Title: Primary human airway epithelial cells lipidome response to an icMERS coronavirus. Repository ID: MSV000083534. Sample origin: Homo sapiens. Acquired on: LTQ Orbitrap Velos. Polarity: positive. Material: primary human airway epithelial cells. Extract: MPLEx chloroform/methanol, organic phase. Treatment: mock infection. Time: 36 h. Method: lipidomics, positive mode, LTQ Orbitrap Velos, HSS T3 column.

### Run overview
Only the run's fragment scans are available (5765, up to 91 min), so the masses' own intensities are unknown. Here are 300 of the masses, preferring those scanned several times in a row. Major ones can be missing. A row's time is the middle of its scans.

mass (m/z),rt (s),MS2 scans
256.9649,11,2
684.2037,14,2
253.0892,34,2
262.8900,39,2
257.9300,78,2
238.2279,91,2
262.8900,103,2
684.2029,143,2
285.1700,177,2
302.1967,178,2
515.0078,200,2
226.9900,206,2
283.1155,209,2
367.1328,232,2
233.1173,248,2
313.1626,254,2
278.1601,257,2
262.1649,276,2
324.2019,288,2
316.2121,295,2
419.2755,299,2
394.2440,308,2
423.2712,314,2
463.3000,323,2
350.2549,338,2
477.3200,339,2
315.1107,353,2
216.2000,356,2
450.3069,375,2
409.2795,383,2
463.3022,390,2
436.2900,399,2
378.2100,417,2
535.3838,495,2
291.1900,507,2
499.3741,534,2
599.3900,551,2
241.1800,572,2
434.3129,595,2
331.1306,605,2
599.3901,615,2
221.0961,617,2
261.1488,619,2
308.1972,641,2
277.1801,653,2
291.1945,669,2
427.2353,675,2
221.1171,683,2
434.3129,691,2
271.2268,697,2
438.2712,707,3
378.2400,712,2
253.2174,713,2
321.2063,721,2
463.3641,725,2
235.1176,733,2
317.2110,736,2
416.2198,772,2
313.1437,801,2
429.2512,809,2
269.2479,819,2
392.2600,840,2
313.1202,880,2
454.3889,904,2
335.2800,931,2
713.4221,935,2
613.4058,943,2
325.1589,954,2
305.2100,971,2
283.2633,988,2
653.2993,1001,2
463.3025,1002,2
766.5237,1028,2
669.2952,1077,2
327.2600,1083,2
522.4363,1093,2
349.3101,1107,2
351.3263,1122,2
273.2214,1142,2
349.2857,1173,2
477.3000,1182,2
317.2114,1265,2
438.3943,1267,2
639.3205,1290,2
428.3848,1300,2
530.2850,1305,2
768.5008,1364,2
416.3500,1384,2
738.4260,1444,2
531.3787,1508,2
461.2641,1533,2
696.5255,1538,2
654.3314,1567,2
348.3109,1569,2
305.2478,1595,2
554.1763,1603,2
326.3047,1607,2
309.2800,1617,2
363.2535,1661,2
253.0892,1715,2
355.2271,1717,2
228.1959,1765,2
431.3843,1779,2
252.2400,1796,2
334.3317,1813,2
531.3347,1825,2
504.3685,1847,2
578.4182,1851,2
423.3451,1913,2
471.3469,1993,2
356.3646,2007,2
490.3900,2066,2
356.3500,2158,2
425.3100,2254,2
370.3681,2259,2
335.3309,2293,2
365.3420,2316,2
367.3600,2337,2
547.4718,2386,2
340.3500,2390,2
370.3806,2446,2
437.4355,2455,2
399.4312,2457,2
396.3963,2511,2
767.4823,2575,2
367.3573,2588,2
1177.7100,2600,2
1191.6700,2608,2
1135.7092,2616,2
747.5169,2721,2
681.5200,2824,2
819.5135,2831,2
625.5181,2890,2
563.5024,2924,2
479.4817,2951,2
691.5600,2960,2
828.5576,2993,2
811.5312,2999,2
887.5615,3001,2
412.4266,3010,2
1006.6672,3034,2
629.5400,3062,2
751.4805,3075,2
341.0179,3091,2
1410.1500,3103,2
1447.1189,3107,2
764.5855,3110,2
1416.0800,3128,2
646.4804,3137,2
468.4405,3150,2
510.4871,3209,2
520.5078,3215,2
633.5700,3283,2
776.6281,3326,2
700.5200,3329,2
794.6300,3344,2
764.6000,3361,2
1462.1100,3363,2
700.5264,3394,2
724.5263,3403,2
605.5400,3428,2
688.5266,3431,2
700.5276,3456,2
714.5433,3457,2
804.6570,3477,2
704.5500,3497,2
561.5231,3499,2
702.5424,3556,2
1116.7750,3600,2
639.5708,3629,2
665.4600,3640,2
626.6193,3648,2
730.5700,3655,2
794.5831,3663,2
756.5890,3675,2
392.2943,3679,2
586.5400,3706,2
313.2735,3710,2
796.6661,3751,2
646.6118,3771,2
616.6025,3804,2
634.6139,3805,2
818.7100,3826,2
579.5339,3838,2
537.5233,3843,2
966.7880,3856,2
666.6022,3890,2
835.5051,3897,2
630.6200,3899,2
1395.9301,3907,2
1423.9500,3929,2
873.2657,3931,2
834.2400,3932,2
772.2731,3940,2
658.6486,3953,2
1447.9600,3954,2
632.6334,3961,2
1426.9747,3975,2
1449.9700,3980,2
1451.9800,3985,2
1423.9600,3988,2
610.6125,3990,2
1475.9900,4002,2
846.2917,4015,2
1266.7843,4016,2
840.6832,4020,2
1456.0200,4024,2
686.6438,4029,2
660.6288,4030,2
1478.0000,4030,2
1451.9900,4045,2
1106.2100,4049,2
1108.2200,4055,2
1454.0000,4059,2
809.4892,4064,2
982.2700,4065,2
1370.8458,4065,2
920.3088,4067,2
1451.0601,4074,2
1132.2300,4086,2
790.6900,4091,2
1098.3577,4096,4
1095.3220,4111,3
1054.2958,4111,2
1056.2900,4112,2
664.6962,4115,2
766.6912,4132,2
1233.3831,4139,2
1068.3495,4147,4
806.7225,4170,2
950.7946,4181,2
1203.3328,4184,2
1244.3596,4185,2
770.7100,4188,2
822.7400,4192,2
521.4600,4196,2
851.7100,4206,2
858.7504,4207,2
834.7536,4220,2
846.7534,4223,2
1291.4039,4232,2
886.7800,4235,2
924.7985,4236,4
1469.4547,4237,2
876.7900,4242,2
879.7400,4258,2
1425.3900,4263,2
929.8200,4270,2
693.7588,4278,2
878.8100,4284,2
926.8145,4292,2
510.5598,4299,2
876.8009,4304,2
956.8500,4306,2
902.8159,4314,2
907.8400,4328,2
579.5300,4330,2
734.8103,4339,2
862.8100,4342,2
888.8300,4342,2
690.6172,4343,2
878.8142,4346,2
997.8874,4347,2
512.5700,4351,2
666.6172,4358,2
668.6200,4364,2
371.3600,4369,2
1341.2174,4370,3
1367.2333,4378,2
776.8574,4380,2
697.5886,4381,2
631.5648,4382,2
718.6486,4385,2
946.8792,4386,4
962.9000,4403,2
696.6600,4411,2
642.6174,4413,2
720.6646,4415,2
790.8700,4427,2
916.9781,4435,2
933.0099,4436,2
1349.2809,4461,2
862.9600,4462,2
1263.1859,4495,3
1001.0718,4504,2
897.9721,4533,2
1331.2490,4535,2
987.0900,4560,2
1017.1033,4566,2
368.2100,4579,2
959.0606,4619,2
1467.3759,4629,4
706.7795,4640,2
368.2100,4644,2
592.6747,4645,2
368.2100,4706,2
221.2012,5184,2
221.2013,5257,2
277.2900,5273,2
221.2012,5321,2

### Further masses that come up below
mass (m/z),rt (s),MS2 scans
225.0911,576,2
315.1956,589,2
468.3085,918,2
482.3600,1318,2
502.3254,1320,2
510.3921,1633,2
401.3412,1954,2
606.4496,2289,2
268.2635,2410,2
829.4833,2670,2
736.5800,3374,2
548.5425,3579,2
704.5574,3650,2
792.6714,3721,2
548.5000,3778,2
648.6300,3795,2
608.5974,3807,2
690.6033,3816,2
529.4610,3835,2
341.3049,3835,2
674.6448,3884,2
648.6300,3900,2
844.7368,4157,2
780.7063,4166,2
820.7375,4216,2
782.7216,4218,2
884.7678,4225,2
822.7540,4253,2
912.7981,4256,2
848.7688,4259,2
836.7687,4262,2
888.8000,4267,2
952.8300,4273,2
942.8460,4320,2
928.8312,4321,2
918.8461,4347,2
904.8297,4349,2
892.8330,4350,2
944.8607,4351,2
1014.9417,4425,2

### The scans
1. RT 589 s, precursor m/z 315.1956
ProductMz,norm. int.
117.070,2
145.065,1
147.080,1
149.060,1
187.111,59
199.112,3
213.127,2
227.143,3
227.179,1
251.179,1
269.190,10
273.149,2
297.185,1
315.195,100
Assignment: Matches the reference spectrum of 1,4a-dimethyl-9-oxo-7-propan-2-yl-3,4,10,10a-tetrahydro-2H-phenanthrene-1-carboxylic acid. Formula C20H26O3, ion [M+H]+, structure CC(C)c1ccc2c(c1)C(=O)CC1C(C)(C(=O)O)CCCC21C. No standard was run, so an isomer is possible. Class: Prenol lipids.
Peak formulas, by exact mass: 145.065 C10H9O+; 147.080 C10H11O+; 187.111 C13H15O+; 199.112 C14H15O+; 213.127 C15H17O+; 227.143 C16H19O+ loss of C4H8O2; 227.179 C17H23+ loss of C3H4O3; 251.179 C19H23+ loss of CH2O2 + H2O; 269.190 C19H25O+ loss of CH2O2; 273.149 C17H21O3+ loss of C3H6; 315.195 precursor

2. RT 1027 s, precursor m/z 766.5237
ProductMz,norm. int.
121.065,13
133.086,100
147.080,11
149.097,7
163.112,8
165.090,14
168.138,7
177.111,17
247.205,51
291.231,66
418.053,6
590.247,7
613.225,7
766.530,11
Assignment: [M+NH4]+ of C39H72O13; a weak lead is CCCCCCCCCc1ccc(OCCOCCOCCOCCOCCOCCOCCOCCOCCOCCOCCOCCO)cc1 or something close to it. Likely class: Phenol ethers.
Peak formulas, by exact mass: 121.065 C8H9O+; 133.086 C6H13O3+; 147.080 C10H11O+; 149.097 C10H13O+; 163.112 C11H15O+; 165.090 C10H13O2+; 168.138 C10H18NO+; 177.111 C8H17O4+; 247.205 C17H27O+; 291.231 C19H31O2+; 766.530 precursor
Structure candidates for C39H72O13 [M+NH4]+, most likely first: CCCCCCCCCc1ccc(OCCOCCOCCOCCOCCOCCOCCOCCOCCOCCOCCOCCO)cc1: 0.19; CCC(C)CCC(CC)c1ccc(OCCOCCOCCOCCOCCOCCOCCOCCOCCOCCOCCOCCO)cc1: 0.04; CCCCCCC(C)(C)c1ccc(OCCOCCOCCOCCOCCOCCOCCOCCOCCOCCOCCOCCO)cc1: 0.03; not listed: 0.74

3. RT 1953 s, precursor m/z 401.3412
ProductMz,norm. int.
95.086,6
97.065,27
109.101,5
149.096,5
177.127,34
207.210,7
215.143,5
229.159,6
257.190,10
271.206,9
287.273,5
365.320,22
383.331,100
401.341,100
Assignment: Tentative: 7-alpha-hydroxy-4-cholesten-3-one (C27H44O2, [M+H]+), CC(C)CCCC(C)C1CCC2C3C(O)CC4=CC(=O)CCC4(C)C3CCC12C, or a close isomer. Ambiguous: 7alpha-Hydroxy-4-cholesten-3-one (CC(C)CCCC(C)C1CCC2C3C(O)C=C4CC(=O)CCC4(C)C3CCC12C) fits too.
Peak formulas, by exact mass: 95.086 C7H11+; 97.065 C6H9O+; 109.101 C8H13+; 149.096 C10H13O+; 177.127 C12H17O+; 207.210 C15H27+; 229.159 C16H21O+; 257.190 C18H25O+; 271.206 C19H27O+; 287.273 C21H35+; 365.320 C27H41+ loss of 2 H2O; 383.331 C27H43O+ loss of H2O; 401.341 precursor

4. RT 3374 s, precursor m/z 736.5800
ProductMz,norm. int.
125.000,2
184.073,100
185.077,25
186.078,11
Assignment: A weak lead: PC O-32:0;O, C40H82NO8P, [M+H]+.
Peak formulas, by exact mass: 184.073 C5H15NO4P+

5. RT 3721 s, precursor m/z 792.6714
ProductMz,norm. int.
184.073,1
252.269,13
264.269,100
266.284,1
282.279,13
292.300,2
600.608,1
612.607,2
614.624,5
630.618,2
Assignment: Probably HexCer 42:2;O2, C48H91NO8, as [M+H-H2O]+.
Peak formulas, by exact mass: 252.269 C17H34N+; 264.269 C18H34N+; 282.279 C18H36NO+; 614.624 C42H80NO+

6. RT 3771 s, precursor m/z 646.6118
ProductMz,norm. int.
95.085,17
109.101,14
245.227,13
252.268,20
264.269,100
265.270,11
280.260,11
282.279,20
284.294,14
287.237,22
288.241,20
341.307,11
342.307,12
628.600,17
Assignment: ceramide; Cer 18:1;O2/24:2; C42H79NO3; [M+H]+. Double-bond positions are not determined.
Peak formulas, by exact mass: 95.085 C7H11+; 109.101 C8H13+; 245.227 C18H29+; 252.268 C17H34N+; 264.269 C18H34N+; 282.279 C18H36NO+; 284.294 C18H38NO+; 287.237 C20H31O+; 628.600 C42H78NO2+ loss of H2O

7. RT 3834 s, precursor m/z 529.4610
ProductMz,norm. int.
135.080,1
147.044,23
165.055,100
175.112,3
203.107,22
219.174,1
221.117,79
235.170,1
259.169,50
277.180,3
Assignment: [M+H]+ of C35H60O3; a weak lead is CCCCCCCCCCCCCCCCCCOC(=O)C=Cc1cc(C(C)(C)C)c(O)c(C(C)(C)C)c1 or something close to it. Likely class: Fatty Acyls.
Peak formulas, by exact mass: 147.044 C9H7O2+; 165.055 C9H9O3+; 203.107 C13H15O2+; 221.117 C13H17O3+; 259.169 C17H23O2+

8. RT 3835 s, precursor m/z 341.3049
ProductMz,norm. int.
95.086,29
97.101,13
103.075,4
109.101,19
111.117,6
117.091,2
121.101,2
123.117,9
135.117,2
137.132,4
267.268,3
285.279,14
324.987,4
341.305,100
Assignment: Probably MG 18:0, C21H42O4, as [M+H-H2O]+.
Peak formulas, by exact mass: 95.086 C7H11+; 97.101 C7H13+; 103.075 C5H11O2+; 109.101 C8H13+; 111.117 C8H15+; 117.091 C6H13O2+; 121.101 C9H13+; 123.117 C9H15+; 135.117 C10H15+; 137.132 C10H17+; 267.268 C18H35O+ loss of C3H6O2; 285.279 C18H37O2+ loss of C3H4O; 341.305 precursor

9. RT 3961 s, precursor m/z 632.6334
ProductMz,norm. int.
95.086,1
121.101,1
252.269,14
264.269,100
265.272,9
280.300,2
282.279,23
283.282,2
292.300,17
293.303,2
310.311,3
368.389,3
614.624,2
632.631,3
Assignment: [M+H-H2O]+ of Cer 18:1;O2/24:0, C42H83NO3 (rule-based lipid annotation).
Peak formulas, by exact mass: 252.269 C17H34N+; 264.269 C18H34N+; 282.279 C18H36NO+; 292.300 C20H38N+; 632.631 precursor

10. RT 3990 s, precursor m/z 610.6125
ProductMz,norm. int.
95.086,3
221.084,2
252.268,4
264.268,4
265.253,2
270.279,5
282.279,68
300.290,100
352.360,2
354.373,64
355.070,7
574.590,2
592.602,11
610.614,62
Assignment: Lipid Cer 39:0;O2 (C39H79NO3, [M+H]+); chains and positions are not fixed.
Peak formulas, by exact mass: 270.279 C17H36NO+; 282.279 C18H36NO+; 300.290 C18H38NO2+; 354.373 C23H48NO+; 592.602 C39H78NO2+ loss of H2O; 610.614 precursor

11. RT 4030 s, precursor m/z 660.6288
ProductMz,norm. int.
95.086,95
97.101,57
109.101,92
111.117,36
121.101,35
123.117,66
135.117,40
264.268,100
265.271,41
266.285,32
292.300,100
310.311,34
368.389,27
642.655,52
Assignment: [M+H]+ of Cer 43:3;O2, C43H81NO3 (rule-based lipid annotation). Sum composition; the individual chains are not resolved.
Peak formulas, by exact mass: 95.086 C7H11+; 97.101 C7H13+; 109.101 C8H13+; 111.117 C8H15+; 121.101 C9H13+; 123.117 C9H15+; 135.117 C10H15+; 264.268 C18H34N+; 266.285 C18H36N+; 292.300 C20H38N+; 310.311 C20H40NO+; 368.389 C24H50NO+

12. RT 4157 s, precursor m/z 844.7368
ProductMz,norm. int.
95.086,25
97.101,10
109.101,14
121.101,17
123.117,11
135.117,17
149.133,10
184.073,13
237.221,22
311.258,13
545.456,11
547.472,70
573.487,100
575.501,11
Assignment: Lipid: TG 50:4 (C53H94O6, [M+NH4]+). Sum composition; the individual chains are not resolved.
Peak formulas, by exact mass: 95.086 C7H11+; 97.101 C7H13+; 109.101 C8H13+; 121.101 C9H13+; 123.117 C9H15+; 135.117 C10H15+; 149.133 C11H17+; 237.221 C16H29O+; 311.258 C19H35O3+; 545.456 C35H61O4+; 547.472 C35H63O4+; 573.487 C37H65O4+; 575.501 C37H67O4+

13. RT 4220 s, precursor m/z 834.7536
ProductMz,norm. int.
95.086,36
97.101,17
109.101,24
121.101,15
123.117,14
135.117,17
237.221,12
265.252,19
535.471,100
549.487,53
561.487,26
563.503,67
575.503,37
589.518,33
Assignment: Level 3: TG 49:2 | C52H96O6 | [M+NH4]+. Sum composition; the individual chains are not resolved.
Peak formulas, by exact mass: 95.086 C7H11+; 97.101 C7H13+; 109.101 C8H13+; 121.101 C9H13+; 123.117 C9H15+; 135.117 C10H15+; 237.221 C16H29O+; 265.252 C18H33O+; 535.471 C34H63O4+; 549.487 C35H65O4+; 561.487 C36H65O4+; 563.503 C36H67O4+; 575.503 C37H67O4+; 589.518 C38H69O4+

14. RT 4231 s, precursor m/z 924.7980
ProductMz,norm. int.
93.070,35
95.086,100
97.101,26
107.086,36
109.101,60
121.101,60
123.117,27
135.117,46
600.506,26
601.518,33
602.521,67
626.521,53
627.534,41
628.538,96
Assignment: triacylglycerol; TG 56:6; C59H102O6; [M+NH4]+. Only the total of carbons and double bonds is known.
Peak formulas, by exact mass: 93.070 C7H9+; 95.086 C7H11+; 97.101 C7H13+; 107.086 C8H11+; 109.101 C8H13+; 121.101 C9H13+; 123.117 C9H15+; 135.117 C10H15+; 601.518 C39H69O4+; 627.534 C41H71O4+

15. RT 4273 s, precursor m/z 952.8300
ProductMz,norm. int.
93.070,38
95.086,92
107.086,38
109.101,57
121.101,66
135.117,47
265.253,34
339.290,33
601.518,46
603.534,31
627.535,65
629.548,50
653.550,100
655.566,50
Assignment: [M+NH4]+ of TG 58:6, C61H106O6 (rule-based lipid annotation).
Peak formulas, by exact mass: 93.070 C7H9+; 95.086 C7H11+; 107.086 C8H11+; 109.101 C8H13+; 121.101 C9H13+; 135.117 C10H15+; 265.253 C18H33O+; 339.290 C21H39O3+; 601.518 C39H69O4+; 603.534 C39H71O4+; 627.535 C41H71O4+; 629.548 C41H73O4+; 653.550 C43H73O4+; 655.566 C43H75O4+

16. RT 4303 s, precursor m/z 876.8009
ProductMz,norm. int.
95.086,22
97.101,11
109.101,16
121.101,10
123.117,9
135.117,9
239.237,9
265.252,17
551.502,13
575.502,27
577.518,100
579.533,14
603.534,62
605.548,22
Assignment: Level 3: TG 52:2 | C55H102O6 | [M+NH4]+. Only the total of carbons and double bonds is known.
Peak formulas, by exact mass: 95.086 C7H11+; 97.101 C7H13+; 109.101 C8H13+; 121.101 C9H13+; 123.117 C9H15+; 135.117 C10H15+; 239.237 C16H31O+; 265.252 C18H33O+; 551.502 C35H67O4+; 575.502 C37H67O4+; 577.518 C37H69O4+; 579.533 C37H71O4+; 603.534 C39H71O4+; 605.548 C39H73O4+

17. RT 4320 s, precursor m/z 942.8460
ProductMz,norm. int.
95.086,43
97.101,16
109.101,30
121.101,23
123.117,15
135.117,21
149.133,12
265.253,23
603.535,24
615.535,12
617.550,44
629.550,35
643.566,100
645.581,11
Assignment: Level 3: TG 57:4 | C60H108O6 | [M+NH4]+.
Peak formulas, by exact mass: 95.086 C7H11+; 97.101 C7H13+; 109.101 C8H13+; 121.101 C9H13+; 123.117 C9H15+; 135.117 C10H15+; 149.133 C11H17+; 265.253 C18H33O+; 603.535 C39H71O4+; 615.535 C40H71O4+; 617.550 C40H73O4+; 629.550 C41H73O4+; 643.566 C42H75O4+; 645.581 C42H77O4+

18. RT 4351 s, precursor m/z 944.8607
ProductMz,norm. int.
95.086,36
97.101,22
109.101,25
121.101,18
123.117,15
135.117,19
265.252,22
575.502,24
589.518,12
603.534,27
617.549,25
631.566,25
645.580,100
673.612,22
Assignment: [M+NH4]+ of TG 57:3, C60H110O6 (rule-based lipid annotation).
Peak formulas, by exact mass: 95.086 C7H11+; 97.101 C7H13+; 109.101 C8H13+; 121.101 C9H13+; 123.117 C9H15+; 135.117 C10H15+; 265.252 C18H33O+; 575.502 C37H67O4+; 589.518 C38H69O4+; 603.534 C39H71O4+; 617.549 C40H73O4+; 631.566 C41H75O4+; 645.580 C42H77O4+; 673.612 C44H81O4+

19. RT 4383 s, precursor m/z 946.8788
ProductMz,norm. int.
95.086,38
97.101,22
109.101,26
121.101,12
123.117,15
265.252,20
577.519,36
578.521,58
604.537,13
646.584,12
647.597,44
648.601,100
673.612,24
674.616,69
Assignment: triacylglycerol; TG 57:2; C60H112O6; [M+NH4]+.
Peak formulas, by exact mass: 95.086 C7H11+; 97.101 C7H13+; 109.101 C8H13+; 121.101 C9H13+; 123.117 C9H15+; 265.252 C18H33O+; 577.519 C37H69O4+; 647.597 C42H79O4+; 673.612 C44H81O4+; 674.616 C44H82O4+•

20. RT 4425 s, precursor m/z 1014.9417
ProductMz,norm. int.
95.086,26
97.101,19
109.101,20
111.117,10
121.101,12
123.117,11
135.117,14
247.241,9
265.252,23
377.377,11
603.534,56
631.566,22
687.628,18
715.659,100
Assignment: [M+NH4]+ of TG 62:3, C65H120O6 (rule-based lipid annotation). Sum composition; the individual chains are not resolved.
Peak formulas, by exact mass: 95.086 C7H11+; 97.101 C7H13+; 109.101 C8H13+; 111.117 C8H15+; 121.101 C9H13+; 123.117 C9H15+; 135.117 C10H15+; 247.241 C18H31+; 265.252 C18H33O+; 377.377 C26H49O+; 603.534 C39H71O4+; 631.566 C41H75O4+; 687.628 C45H83O4+; 715.659 C47H87O4+

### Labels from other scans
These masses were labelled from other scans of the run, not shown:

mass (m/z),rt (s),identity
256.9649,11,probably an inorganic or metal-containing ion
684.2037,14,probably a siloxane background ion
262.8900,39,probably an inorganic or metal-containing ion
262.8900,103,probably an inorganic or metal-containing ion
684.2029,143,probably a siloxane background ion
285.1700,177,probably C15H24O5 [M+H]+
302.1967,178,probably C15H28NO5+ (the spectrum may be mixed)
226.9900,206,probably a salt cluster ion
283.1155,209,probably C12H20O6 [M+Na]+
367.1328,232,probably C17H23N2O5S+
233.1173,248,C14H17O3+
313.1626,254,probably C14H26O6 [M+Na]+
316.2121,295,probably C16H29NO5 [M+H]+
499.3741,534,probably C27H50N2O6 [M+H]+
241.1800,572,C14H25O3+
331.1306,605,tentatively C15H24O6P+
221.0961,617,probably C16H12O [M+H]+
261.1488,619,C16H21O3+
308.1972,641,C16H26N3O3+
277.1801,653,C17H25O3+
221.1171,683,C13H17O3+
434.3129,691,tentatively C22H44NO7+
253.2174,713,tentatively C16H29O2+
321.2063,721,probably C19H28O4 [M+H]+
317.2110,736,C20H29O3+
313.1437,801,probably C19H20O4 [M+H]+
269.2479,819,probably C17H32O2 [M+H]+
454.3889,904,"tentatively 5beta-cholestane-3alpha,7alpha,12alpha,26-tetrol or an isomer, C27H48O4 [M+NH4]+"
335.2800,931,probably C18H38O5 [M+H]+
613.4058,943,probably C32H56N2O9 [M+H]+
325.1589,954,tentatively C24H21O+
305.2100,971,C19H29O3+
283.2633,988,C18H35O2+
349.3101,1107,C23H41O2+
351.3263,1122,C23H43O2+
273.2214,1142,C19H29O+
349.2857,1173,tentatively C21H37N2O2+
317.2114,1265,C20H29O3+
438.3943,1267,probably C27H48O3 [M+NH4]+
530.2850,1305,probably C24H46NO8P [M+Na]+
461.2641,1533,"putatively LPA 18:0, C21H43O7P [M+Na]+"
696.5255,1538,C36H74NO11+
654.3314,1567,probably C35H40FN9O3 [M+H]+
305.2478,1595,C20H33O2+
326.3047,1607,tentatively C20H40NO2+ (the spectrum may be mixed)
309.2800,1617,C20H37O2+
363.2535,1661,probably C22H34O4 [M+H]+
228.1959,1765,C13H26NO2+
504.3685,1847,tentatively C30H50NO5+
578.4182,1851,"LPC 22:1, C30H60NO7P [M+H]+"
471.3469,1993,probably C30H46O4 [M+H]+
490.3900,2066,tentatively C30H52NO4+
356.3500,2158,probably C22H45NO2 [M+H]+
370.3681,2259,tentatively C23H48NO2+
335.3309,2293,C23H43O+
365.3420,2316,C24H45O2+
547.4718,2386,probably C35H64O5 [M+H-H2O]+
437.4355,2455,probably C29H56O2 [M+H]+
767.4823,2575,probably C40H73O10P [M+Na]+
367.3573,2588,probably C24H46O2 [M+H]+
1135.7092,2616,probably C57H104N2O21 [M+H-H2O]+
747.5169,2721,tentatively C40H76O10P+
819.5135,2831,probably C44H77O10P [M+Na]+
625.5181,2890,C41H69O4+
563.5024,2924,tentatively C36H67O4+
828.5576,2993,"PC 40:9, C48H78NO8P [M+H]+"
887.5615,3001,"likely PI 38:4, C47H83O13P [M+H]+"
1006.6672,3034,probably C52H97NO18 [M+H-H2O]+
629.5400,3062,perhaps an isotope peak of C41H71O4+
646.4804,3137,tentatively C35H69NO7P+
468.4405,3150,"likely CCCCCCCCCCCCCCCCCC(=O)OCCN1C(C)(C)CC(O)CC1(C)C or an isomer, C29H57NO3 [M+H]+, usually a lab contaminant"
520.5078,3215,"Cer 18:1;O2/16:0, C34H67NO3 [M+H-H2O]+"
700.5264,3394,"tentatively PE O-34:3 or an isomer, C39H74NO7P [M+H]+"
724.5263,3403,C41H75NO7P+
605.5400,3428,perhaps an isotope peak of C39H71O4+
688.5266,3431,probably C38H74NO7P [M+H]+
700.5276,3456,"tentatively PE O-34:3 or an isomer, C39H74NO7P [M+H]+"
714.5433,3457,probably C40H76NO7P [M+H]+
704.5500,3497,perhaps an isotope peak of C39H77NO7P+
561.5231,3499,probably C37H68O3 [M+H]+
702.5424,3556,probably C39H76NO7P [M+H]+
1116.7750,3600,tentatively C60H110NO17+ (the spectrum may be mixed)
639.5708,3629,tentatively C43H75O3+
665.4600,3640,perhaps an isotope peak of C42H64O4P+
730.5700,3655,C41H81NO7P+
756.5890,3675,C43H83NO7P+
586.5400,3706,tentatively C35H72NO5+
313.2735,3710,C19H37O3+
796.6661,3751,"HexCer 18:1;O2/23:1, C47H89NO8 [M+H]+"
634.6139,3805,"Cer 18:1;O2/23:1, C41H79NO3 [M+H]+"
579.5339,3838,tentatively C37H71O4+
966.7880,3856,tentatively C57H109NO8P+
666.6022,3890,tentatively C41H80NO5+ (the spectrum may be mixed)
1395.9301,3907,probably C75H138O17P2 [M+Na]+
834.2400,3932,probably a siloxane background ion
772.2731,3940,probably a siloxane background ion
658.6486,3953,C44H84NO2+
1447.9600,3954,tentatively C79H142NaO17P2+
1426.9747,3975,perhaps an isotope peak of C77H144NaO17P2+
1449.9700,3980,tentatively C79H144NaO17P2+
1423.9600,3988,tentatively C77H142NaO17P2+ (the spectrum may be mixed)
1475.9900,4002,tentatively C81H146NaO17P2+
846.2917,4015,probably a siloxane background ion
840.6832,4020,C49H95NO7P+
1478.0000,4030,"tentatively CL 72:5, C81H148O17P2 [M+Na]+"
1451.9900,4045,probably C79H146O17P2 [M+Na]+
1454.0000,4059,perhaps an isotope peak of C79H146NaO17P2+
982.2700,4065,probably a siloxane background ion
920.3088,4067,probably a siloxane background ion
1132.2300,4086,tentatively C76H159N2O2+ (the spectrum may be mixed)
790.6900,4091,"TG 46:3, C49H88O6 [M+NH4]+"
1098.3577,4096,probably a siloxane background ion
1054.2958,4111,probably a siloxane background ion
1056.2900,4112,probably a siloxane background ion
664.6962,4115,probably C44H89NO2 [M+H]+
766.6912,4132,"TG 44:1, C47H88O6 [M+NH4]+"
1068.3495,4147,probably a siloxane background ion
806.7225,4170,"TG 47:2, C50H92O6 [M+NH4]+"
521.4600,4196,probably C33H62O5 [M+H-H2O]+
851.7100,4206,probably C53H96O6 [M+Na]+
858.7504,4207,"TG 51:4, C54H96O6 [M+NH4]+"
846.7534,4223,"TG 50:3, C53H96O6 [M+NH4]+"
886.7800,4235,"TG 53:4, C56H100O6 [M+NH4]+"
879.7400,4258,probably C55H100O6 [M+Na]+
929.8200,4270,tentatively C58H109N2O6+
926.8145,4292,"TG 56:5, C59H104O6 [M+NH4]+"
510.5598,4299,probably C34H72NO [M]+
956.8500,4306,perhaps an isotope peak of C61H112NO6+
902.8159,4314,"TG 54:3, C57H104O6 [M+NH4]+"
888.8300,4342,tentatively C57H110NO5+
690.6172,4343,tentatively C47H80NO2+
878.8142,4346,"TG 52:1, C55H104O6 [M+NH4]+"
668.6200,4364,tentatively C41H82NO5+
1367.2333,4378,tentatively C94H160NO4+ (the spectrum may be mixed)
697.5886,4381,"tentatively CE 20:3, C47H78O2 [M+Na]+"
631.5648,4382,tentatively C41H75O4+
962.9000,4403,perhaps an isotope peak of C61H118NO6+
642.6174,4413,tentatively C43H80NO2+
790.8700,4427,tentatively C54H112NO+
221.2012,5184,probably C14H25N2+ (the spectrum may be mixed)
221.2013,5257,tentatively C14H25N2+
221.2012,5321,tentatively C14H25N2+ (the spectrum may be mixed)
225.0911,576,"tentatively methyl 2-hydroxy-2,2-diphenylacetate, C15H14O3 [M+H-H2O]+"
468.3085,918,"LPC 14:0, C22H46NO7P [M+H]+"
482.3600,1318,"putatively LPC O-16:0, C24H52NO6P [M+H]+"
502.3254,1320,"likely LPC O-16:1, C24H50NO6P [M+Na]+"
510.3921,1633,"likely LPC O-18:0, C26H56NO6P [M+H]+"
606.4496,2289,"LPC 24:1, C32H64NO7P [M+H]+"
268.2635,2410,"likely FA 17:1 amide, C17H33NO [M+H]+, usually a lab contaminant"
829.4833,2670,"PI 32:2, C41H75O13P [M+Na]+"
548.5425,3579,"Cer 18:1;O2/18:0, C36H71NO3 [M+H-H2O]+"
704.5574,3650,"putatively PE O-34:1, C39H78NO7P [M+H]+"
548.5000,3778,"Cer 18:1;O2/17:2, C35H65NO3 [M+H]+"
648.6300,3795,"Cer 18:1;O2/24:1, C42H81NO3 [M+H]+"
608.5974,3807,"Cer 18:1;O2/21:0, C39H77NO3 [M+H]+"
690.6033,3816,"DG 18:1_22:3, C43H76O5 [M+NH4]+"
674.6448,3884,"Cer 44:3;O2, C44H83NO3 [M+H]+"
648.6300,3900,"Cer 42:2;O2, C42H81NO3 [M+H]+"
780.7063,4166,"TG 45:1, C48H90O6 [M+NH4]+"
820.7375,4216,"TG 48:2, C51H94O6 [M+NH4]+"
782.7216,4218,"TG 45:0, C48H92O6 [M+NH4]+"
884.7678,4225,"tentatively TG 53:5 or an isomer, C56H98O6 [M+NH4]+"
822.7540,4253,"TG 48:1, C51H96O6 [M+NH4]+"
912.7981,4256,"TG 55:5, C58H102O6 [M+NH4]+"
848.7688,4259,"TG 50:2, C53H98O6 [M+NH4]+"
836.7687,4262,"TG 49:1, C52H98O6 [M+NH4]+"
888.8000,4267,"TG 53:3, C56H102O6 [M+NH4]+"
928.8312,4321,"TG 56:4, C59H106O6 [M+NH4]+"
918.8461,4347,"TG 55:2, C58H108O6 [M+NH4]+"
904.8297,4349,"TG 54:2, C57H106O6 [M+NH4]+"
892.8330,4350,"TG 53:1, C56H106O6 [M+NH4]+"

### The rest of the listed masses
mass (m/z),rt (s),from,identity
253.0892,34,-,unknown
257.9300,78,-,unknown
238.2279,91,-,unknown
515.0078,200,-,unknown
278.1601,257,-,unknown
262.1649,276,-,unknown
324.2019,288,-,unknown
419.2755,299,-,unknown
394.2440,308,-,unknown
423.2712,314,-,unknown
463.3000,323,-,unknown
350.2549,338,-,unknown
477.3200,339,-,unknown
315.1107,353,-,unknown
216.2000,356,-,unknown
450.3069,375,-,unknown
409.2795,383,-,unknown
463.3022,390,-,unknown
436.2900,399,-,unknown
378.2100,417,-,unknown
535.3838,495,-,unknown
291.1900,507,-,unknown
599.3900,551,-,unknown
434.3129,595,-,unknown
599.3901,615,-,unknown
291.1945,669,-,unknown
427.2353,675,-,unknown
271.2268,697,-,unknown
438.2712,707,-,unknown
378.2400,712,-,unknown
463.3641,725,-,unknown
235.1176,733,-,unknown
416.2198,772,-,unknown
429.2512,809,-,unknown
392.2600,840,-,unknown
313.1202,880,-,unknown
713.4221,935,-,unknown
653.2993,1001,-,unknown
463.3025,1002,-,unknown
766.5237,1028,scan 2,"tentatively CCCCCCCCCc1ccc(OCCOCCOCCOCCOCCOCCOCCOCCOCCOCCOCCOCCO)cc1 or an isomer, C39H72O13 [M+NH4]+, usually a lab contaminant"
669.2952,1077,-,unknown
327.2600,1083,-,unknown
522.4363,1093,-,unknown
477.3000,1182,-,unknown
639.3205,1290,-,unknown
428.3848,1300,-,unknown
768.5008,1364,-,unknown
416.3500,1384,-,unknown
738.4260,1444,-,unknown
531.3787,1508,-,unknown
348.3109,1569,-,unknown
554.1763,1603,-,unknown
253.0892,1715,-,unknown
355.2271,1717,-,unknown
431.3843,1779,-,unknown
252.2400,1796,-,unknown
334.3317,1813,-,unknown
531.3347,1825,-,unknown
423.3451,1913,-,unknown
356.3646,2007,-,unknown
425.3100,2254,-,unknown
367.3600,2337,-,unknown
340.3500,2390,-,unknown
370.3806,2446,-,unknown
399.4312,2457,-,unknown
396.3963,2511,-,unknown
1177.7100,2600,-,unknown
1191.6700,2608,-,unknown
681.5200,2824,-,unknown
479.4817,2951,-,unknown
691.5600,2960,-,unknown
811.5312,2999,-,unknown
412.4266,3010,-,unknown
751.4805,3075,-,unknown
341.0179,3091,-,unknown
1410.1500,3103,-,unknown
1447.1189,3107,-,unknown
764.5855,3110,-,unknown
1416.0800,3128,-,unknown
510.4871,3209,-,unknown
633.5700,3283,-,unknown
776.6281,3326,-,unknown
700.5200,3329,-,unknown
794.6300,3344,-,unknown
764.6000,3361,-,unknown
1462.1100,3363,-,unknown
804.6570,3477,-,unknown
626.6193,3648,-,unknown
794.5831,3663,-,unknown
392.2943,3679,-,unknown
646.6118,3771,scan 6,"Cer 18:1;O2/24:2, C42H79NO3 [M+H]+"
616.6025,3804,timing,probably [M+H-H2O]+ of the molecule that gives 634.6139 (Cer 18:1;O2/23:1)
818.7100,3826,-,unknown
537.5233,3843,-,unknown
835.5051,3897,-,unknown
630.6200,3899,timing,probably [M+H-H2O]+ of the molecule that gives 648.6300 (Cer 42:2;O2)
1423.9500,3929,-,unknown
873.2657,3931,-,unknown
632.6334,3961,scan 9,"Cer 18:1;O2/24:0, C42H83NO3 [M+H-H2O]+"
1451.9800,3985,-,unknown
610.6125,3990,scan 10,"Cer 39:0;O2, C39H79NO3 [M+H]+"
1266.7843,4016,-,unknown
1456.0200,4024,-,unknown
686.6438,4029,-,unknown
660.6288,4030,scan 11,"Cer 43:3;O2, C43H81NO3 [M+H]+"
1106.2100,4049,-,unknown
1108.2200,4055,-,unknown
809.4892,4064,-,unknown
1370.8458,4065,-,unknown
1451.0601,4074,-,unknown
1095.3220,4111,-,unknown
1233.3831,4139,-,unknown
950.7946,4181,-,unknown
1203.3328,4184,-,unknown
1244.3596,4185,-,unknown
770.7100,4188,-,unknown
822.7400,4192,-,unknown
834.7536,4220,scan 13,"TG 49:2, C52H96O6 [M+NH4]+"
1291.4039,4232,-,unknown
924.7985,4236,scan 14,"TG 56:6, C59H102O6 [M+NH4]+"
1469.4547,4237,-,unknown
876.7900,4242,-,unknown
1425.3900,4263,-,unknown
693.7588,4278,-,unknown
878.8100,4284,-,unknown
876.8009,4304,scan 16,"TG 52:2, C55H102O6 [M+NH4]+"
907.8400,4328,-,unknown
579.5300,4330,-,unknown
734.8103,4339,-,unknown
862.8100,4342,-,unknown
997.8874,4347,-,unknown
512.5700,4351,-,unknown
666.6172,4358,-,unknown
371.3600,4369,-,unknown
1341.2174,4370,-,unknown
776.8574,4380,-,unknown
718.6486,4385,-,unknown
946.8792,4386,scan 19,"TG 57:2, C60H112O6 [M+NH4]+"
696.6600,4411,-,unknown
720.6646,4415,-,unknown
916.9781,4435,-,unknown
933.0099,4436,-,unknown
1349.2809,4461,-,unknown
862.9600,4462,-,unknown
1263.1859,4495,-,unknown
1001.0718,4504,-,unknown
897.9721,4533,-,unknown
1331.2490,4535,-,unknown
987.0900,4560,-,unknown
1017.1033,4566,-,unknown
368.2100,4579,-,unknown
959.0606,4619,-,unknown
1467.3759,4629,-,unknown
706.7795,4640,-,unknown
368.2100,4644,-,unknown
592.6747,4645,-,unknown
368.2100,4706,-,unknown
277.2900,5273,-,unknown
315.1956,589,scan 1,"putatively 1,4a-dimethyl-9-oxo-7-propan-2-yl-3,4,10,10a-tetrahydro-2H-phenanthrene-1-carboxylic acid, C20H26O3 [M+H]+"
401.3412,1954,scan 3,"tentatively 7-alpha-hydroxy-4-cholesten-3-one or an isomer, C27H44O2 [M+H]+"
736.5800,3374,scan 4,"tentatively PC O-32:0;O, C40H82NO8P [M+H]+"
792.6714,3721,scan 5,"likely HexCer 42:2;O2, C48H91NO8 [M+H-H2O]+"
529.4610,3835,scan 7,"tentatively CCCCCCCCCCCCCCCCCCOC(=O)C=Cc1cc(C(C)(C)C)c(O)c(C(C)(C)C)c1 or an isomer, C35H60O3 [M+H]+, usually a lab contaminant"
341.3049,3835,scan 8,"likely MG 18:0, C21H42O4 [M+H-H2O]+"
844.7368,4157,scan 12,"TG 50:4, C53H94O6 [M+NH4]+"
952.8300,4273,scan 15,"TG 58:6, C61H106O6 [M+NH4]+"
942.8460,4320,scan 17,"TG 57:4, C60H108O6 [M+NH4]+"
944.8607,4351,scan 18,"TG 57:3, C60H110O6 [M+NH4]+"
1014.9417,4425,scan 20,"TG 62:3, C65H120O6 [M+NH4]+"

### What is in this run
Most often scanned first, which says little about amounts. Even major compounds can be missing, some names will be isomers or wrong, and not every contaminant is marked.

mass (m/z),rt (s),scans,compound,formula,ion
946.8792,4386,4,TG 57:2,C60H112O6,[M+NH4]+
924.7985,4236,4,TG 56:6,C59H102O6,[M+NH4]+
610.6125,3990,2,Cer 39:0;O2,C39H79NO3,[M+H]+
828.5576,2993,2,PC 40:9,C48H78NO8P,[M+H]+
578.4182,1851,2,LPC 22:1,C30H60NO7P,[M+H]+
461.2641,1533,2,putatively LPA 18:0,C21H43O7P,[M+Na]+
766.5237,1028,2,"tentatively CCCCCCCCCc1ccc(OCCOCCOCCOCCOCCOCCOCCOCCOCCOCCOCCOCCO)cc1 or an isomer, usually a lab contaminant",C39H72O13,[M+NH4]+
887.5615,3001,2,likely PI 38:4,C47H83O13P,[M+H]+
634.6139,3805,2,Cer 18:1;O2/23:1,C41H79NO3,[M+H]+
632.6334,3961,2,Cer 18:1;O2/24:0,C42H83NO3,[M+H-H2O]+
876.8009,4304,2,TG 52:2,C55H102O6,[M+NH4]+
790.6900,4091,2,TG 46:3,C49H88O6,[M+NH4]+
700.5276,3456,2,tentatively PE O-34:3 or an isomer,C39H74NO7P,[M+H]+
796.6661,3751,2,HexCer 18:1;O2/23:1,C47H89NO8,[M+H]+
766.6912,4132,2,TG 44:1,C47H88O6,[M+NH4]+
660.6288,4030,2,Cer 43:3;O2,C43H81NO3,[M+H]+
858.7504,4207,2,TG 51:4,C54H96O6,[M+NH4]+
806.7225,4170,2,TG 47:2,C50H92O6,[M+NH4]+
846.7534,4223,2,TG 50:3,C53H96O6,[M+NH4]+
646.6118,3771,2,Cer 18:1;O2/24:2,C42H79NO3,[M+H]+
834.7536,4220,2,TG 49:2,C52H96O6,[M+NH4]+
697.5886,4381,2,tentatively CE 20:3,C47H78O2,[M+Na]+
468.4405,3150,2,"likely CCCCCCCCCCCCCCCCCC(=O)OCCN1C(C)(C)CC(O)CC1(C)C or an isomer, usually a lab contaminant",C29H57NO3,[M+H]+
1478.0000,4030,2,tentatively CL 72:5,C81H148O17P2,[M+Na]+
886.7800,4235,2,TG 53:4,C56H100O6,[M+NH4]+
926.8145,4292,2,TG 56:5,C59H104O6,[M+NH4]+
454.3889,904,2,"tentatively 5beta-cholestane-3alpha,7alpha,12alpha,26-tetrol or an isomer",C27H48O4,[M+NH4]+
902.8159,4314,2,TG 54:3,C57H104O6,[M+NH4]+
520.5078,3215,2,Cer 18:1;O2/16:0,C34H67NO3,[M+H-H2O]+
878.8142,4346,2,TG 52:1,C55H104O6,[M+NH4]+
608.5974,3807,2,Cer 18:1;O2/21:0,C39H77NO3,[M+H]+
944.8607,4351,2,TG 57:3,C60H110O6,[M+NH4]+
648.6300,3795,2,Cer 18:1;O2/24:1,C42H81NO3,[M+H]+
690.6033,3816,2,DG 18:1_22:3,C43H76O5,[M+NH4]+
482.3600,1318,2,putatively LPC O-16:0,C24H52NO6P,[M+H]+
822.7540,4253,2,TG 48:1,C51H96O6,[M+NH4]+
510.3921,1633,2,likely LPC O-18:0,C26H56NO6P,[M+H]+
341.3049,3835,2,likely MG 18:0,C21H42O4,[M+H-H2O]+
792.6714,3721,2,likely HexCer 42:2;O2,C48H91NO8,[M+H-H2O]+
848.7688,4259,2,TG 50:2,C53H98O6,[M+NH4]+
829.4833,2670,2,PI 32:2,C41H75O13P,[M+Na]+
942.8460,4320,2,TG 57:4,C60H108O6,[M+NH4]+
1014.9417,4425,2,TG 62:3,C65H120O6,[M+NH4]+
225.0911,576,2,"tentatively methyl 2-hydroxy-2,2-diphenylacetate",C15H14O3,[M+H-H2O]+
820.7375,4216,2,TG 48:2,C51H94O6,[M+NH4]+
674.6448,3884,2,Cer 44:3;O2,C44H83NO3,[M+H]+
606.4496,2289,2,LPC 24:1,C32H64NO7P,[M+H]+
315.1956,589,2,"putatively 1,4a-dimethyl-9-oxo-7-propan-2-yl-3,4,10,10a-tetrahydro-2H-phenanthrene-1-carboxylic acid",C20H26O3,[M+H]+
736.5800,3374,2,tentatively PC O-32:0;O,C40H82NO8P,[M+H]+
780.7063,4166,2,TG 45:1,C48H90O6,[M+NH4]+
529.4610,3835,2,"tentatively CCCCCCCCCCCCCCCCCCOC(=O)C=Cc1cc(C(C)(C)C)c(O)c(C(C)(C)C)c1 or an isomer, usually a lab contaminant",C35H60O3,[M+H]+
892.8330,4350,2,TG 53:1,C56H106O6,[M+NH4]+
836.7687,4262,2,TG 49:1,C52H98O6,[M+NH4]+
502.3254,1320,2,likely LPC O-16:1,C24H50NO6P,[M+Na]+
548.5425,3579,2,Cer 18:1;O2/18:0,C36H71NO3,[M+H-H2O]+
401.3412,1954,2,tentatively 7-alpha-hydroxy-4-cholesten-3-one or an isomer,C27H44O2,[M+H]+
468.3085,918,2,LPC 14:0,C22H46NO7P,[M+H]+
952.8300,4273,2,TG 58:6,C61H106O6,[M+NH4]+
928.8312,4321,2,TG 56:4,C59H106O6,[M+NH4]+
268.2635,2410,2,"likely FA 17:1 amide, usually a lab contaminant",C17H33NO,[M+H]+
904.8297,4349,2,TG 54:2,C57H106O6,[M+NH4]+
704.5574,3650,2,putatively PE O-34:1,C39H78NO7P,[M+H]+
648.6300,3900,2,Cer 42:2;O2,C42H81NO3,[M+H]+
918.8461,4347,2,TG 55:2,C58H108O6,[M+NH4]+
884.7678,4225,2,tentatively TG 53:5 or an isomer,C56H98O6,[M+NH4]+
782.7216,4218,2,TG 45:0,C48H92O6,[M+NH4]+
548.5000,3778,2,Cer 18:1;O2/17:2,C35H65NO3,[M+H]+
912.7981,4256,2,TG 55:5,C58H102O6,[M+NH4]+
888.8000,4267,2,TG 53:3,C56H102O6,[M+NH4]+
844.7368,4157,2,TG 50:4,C53H94O6,[M+NH4]+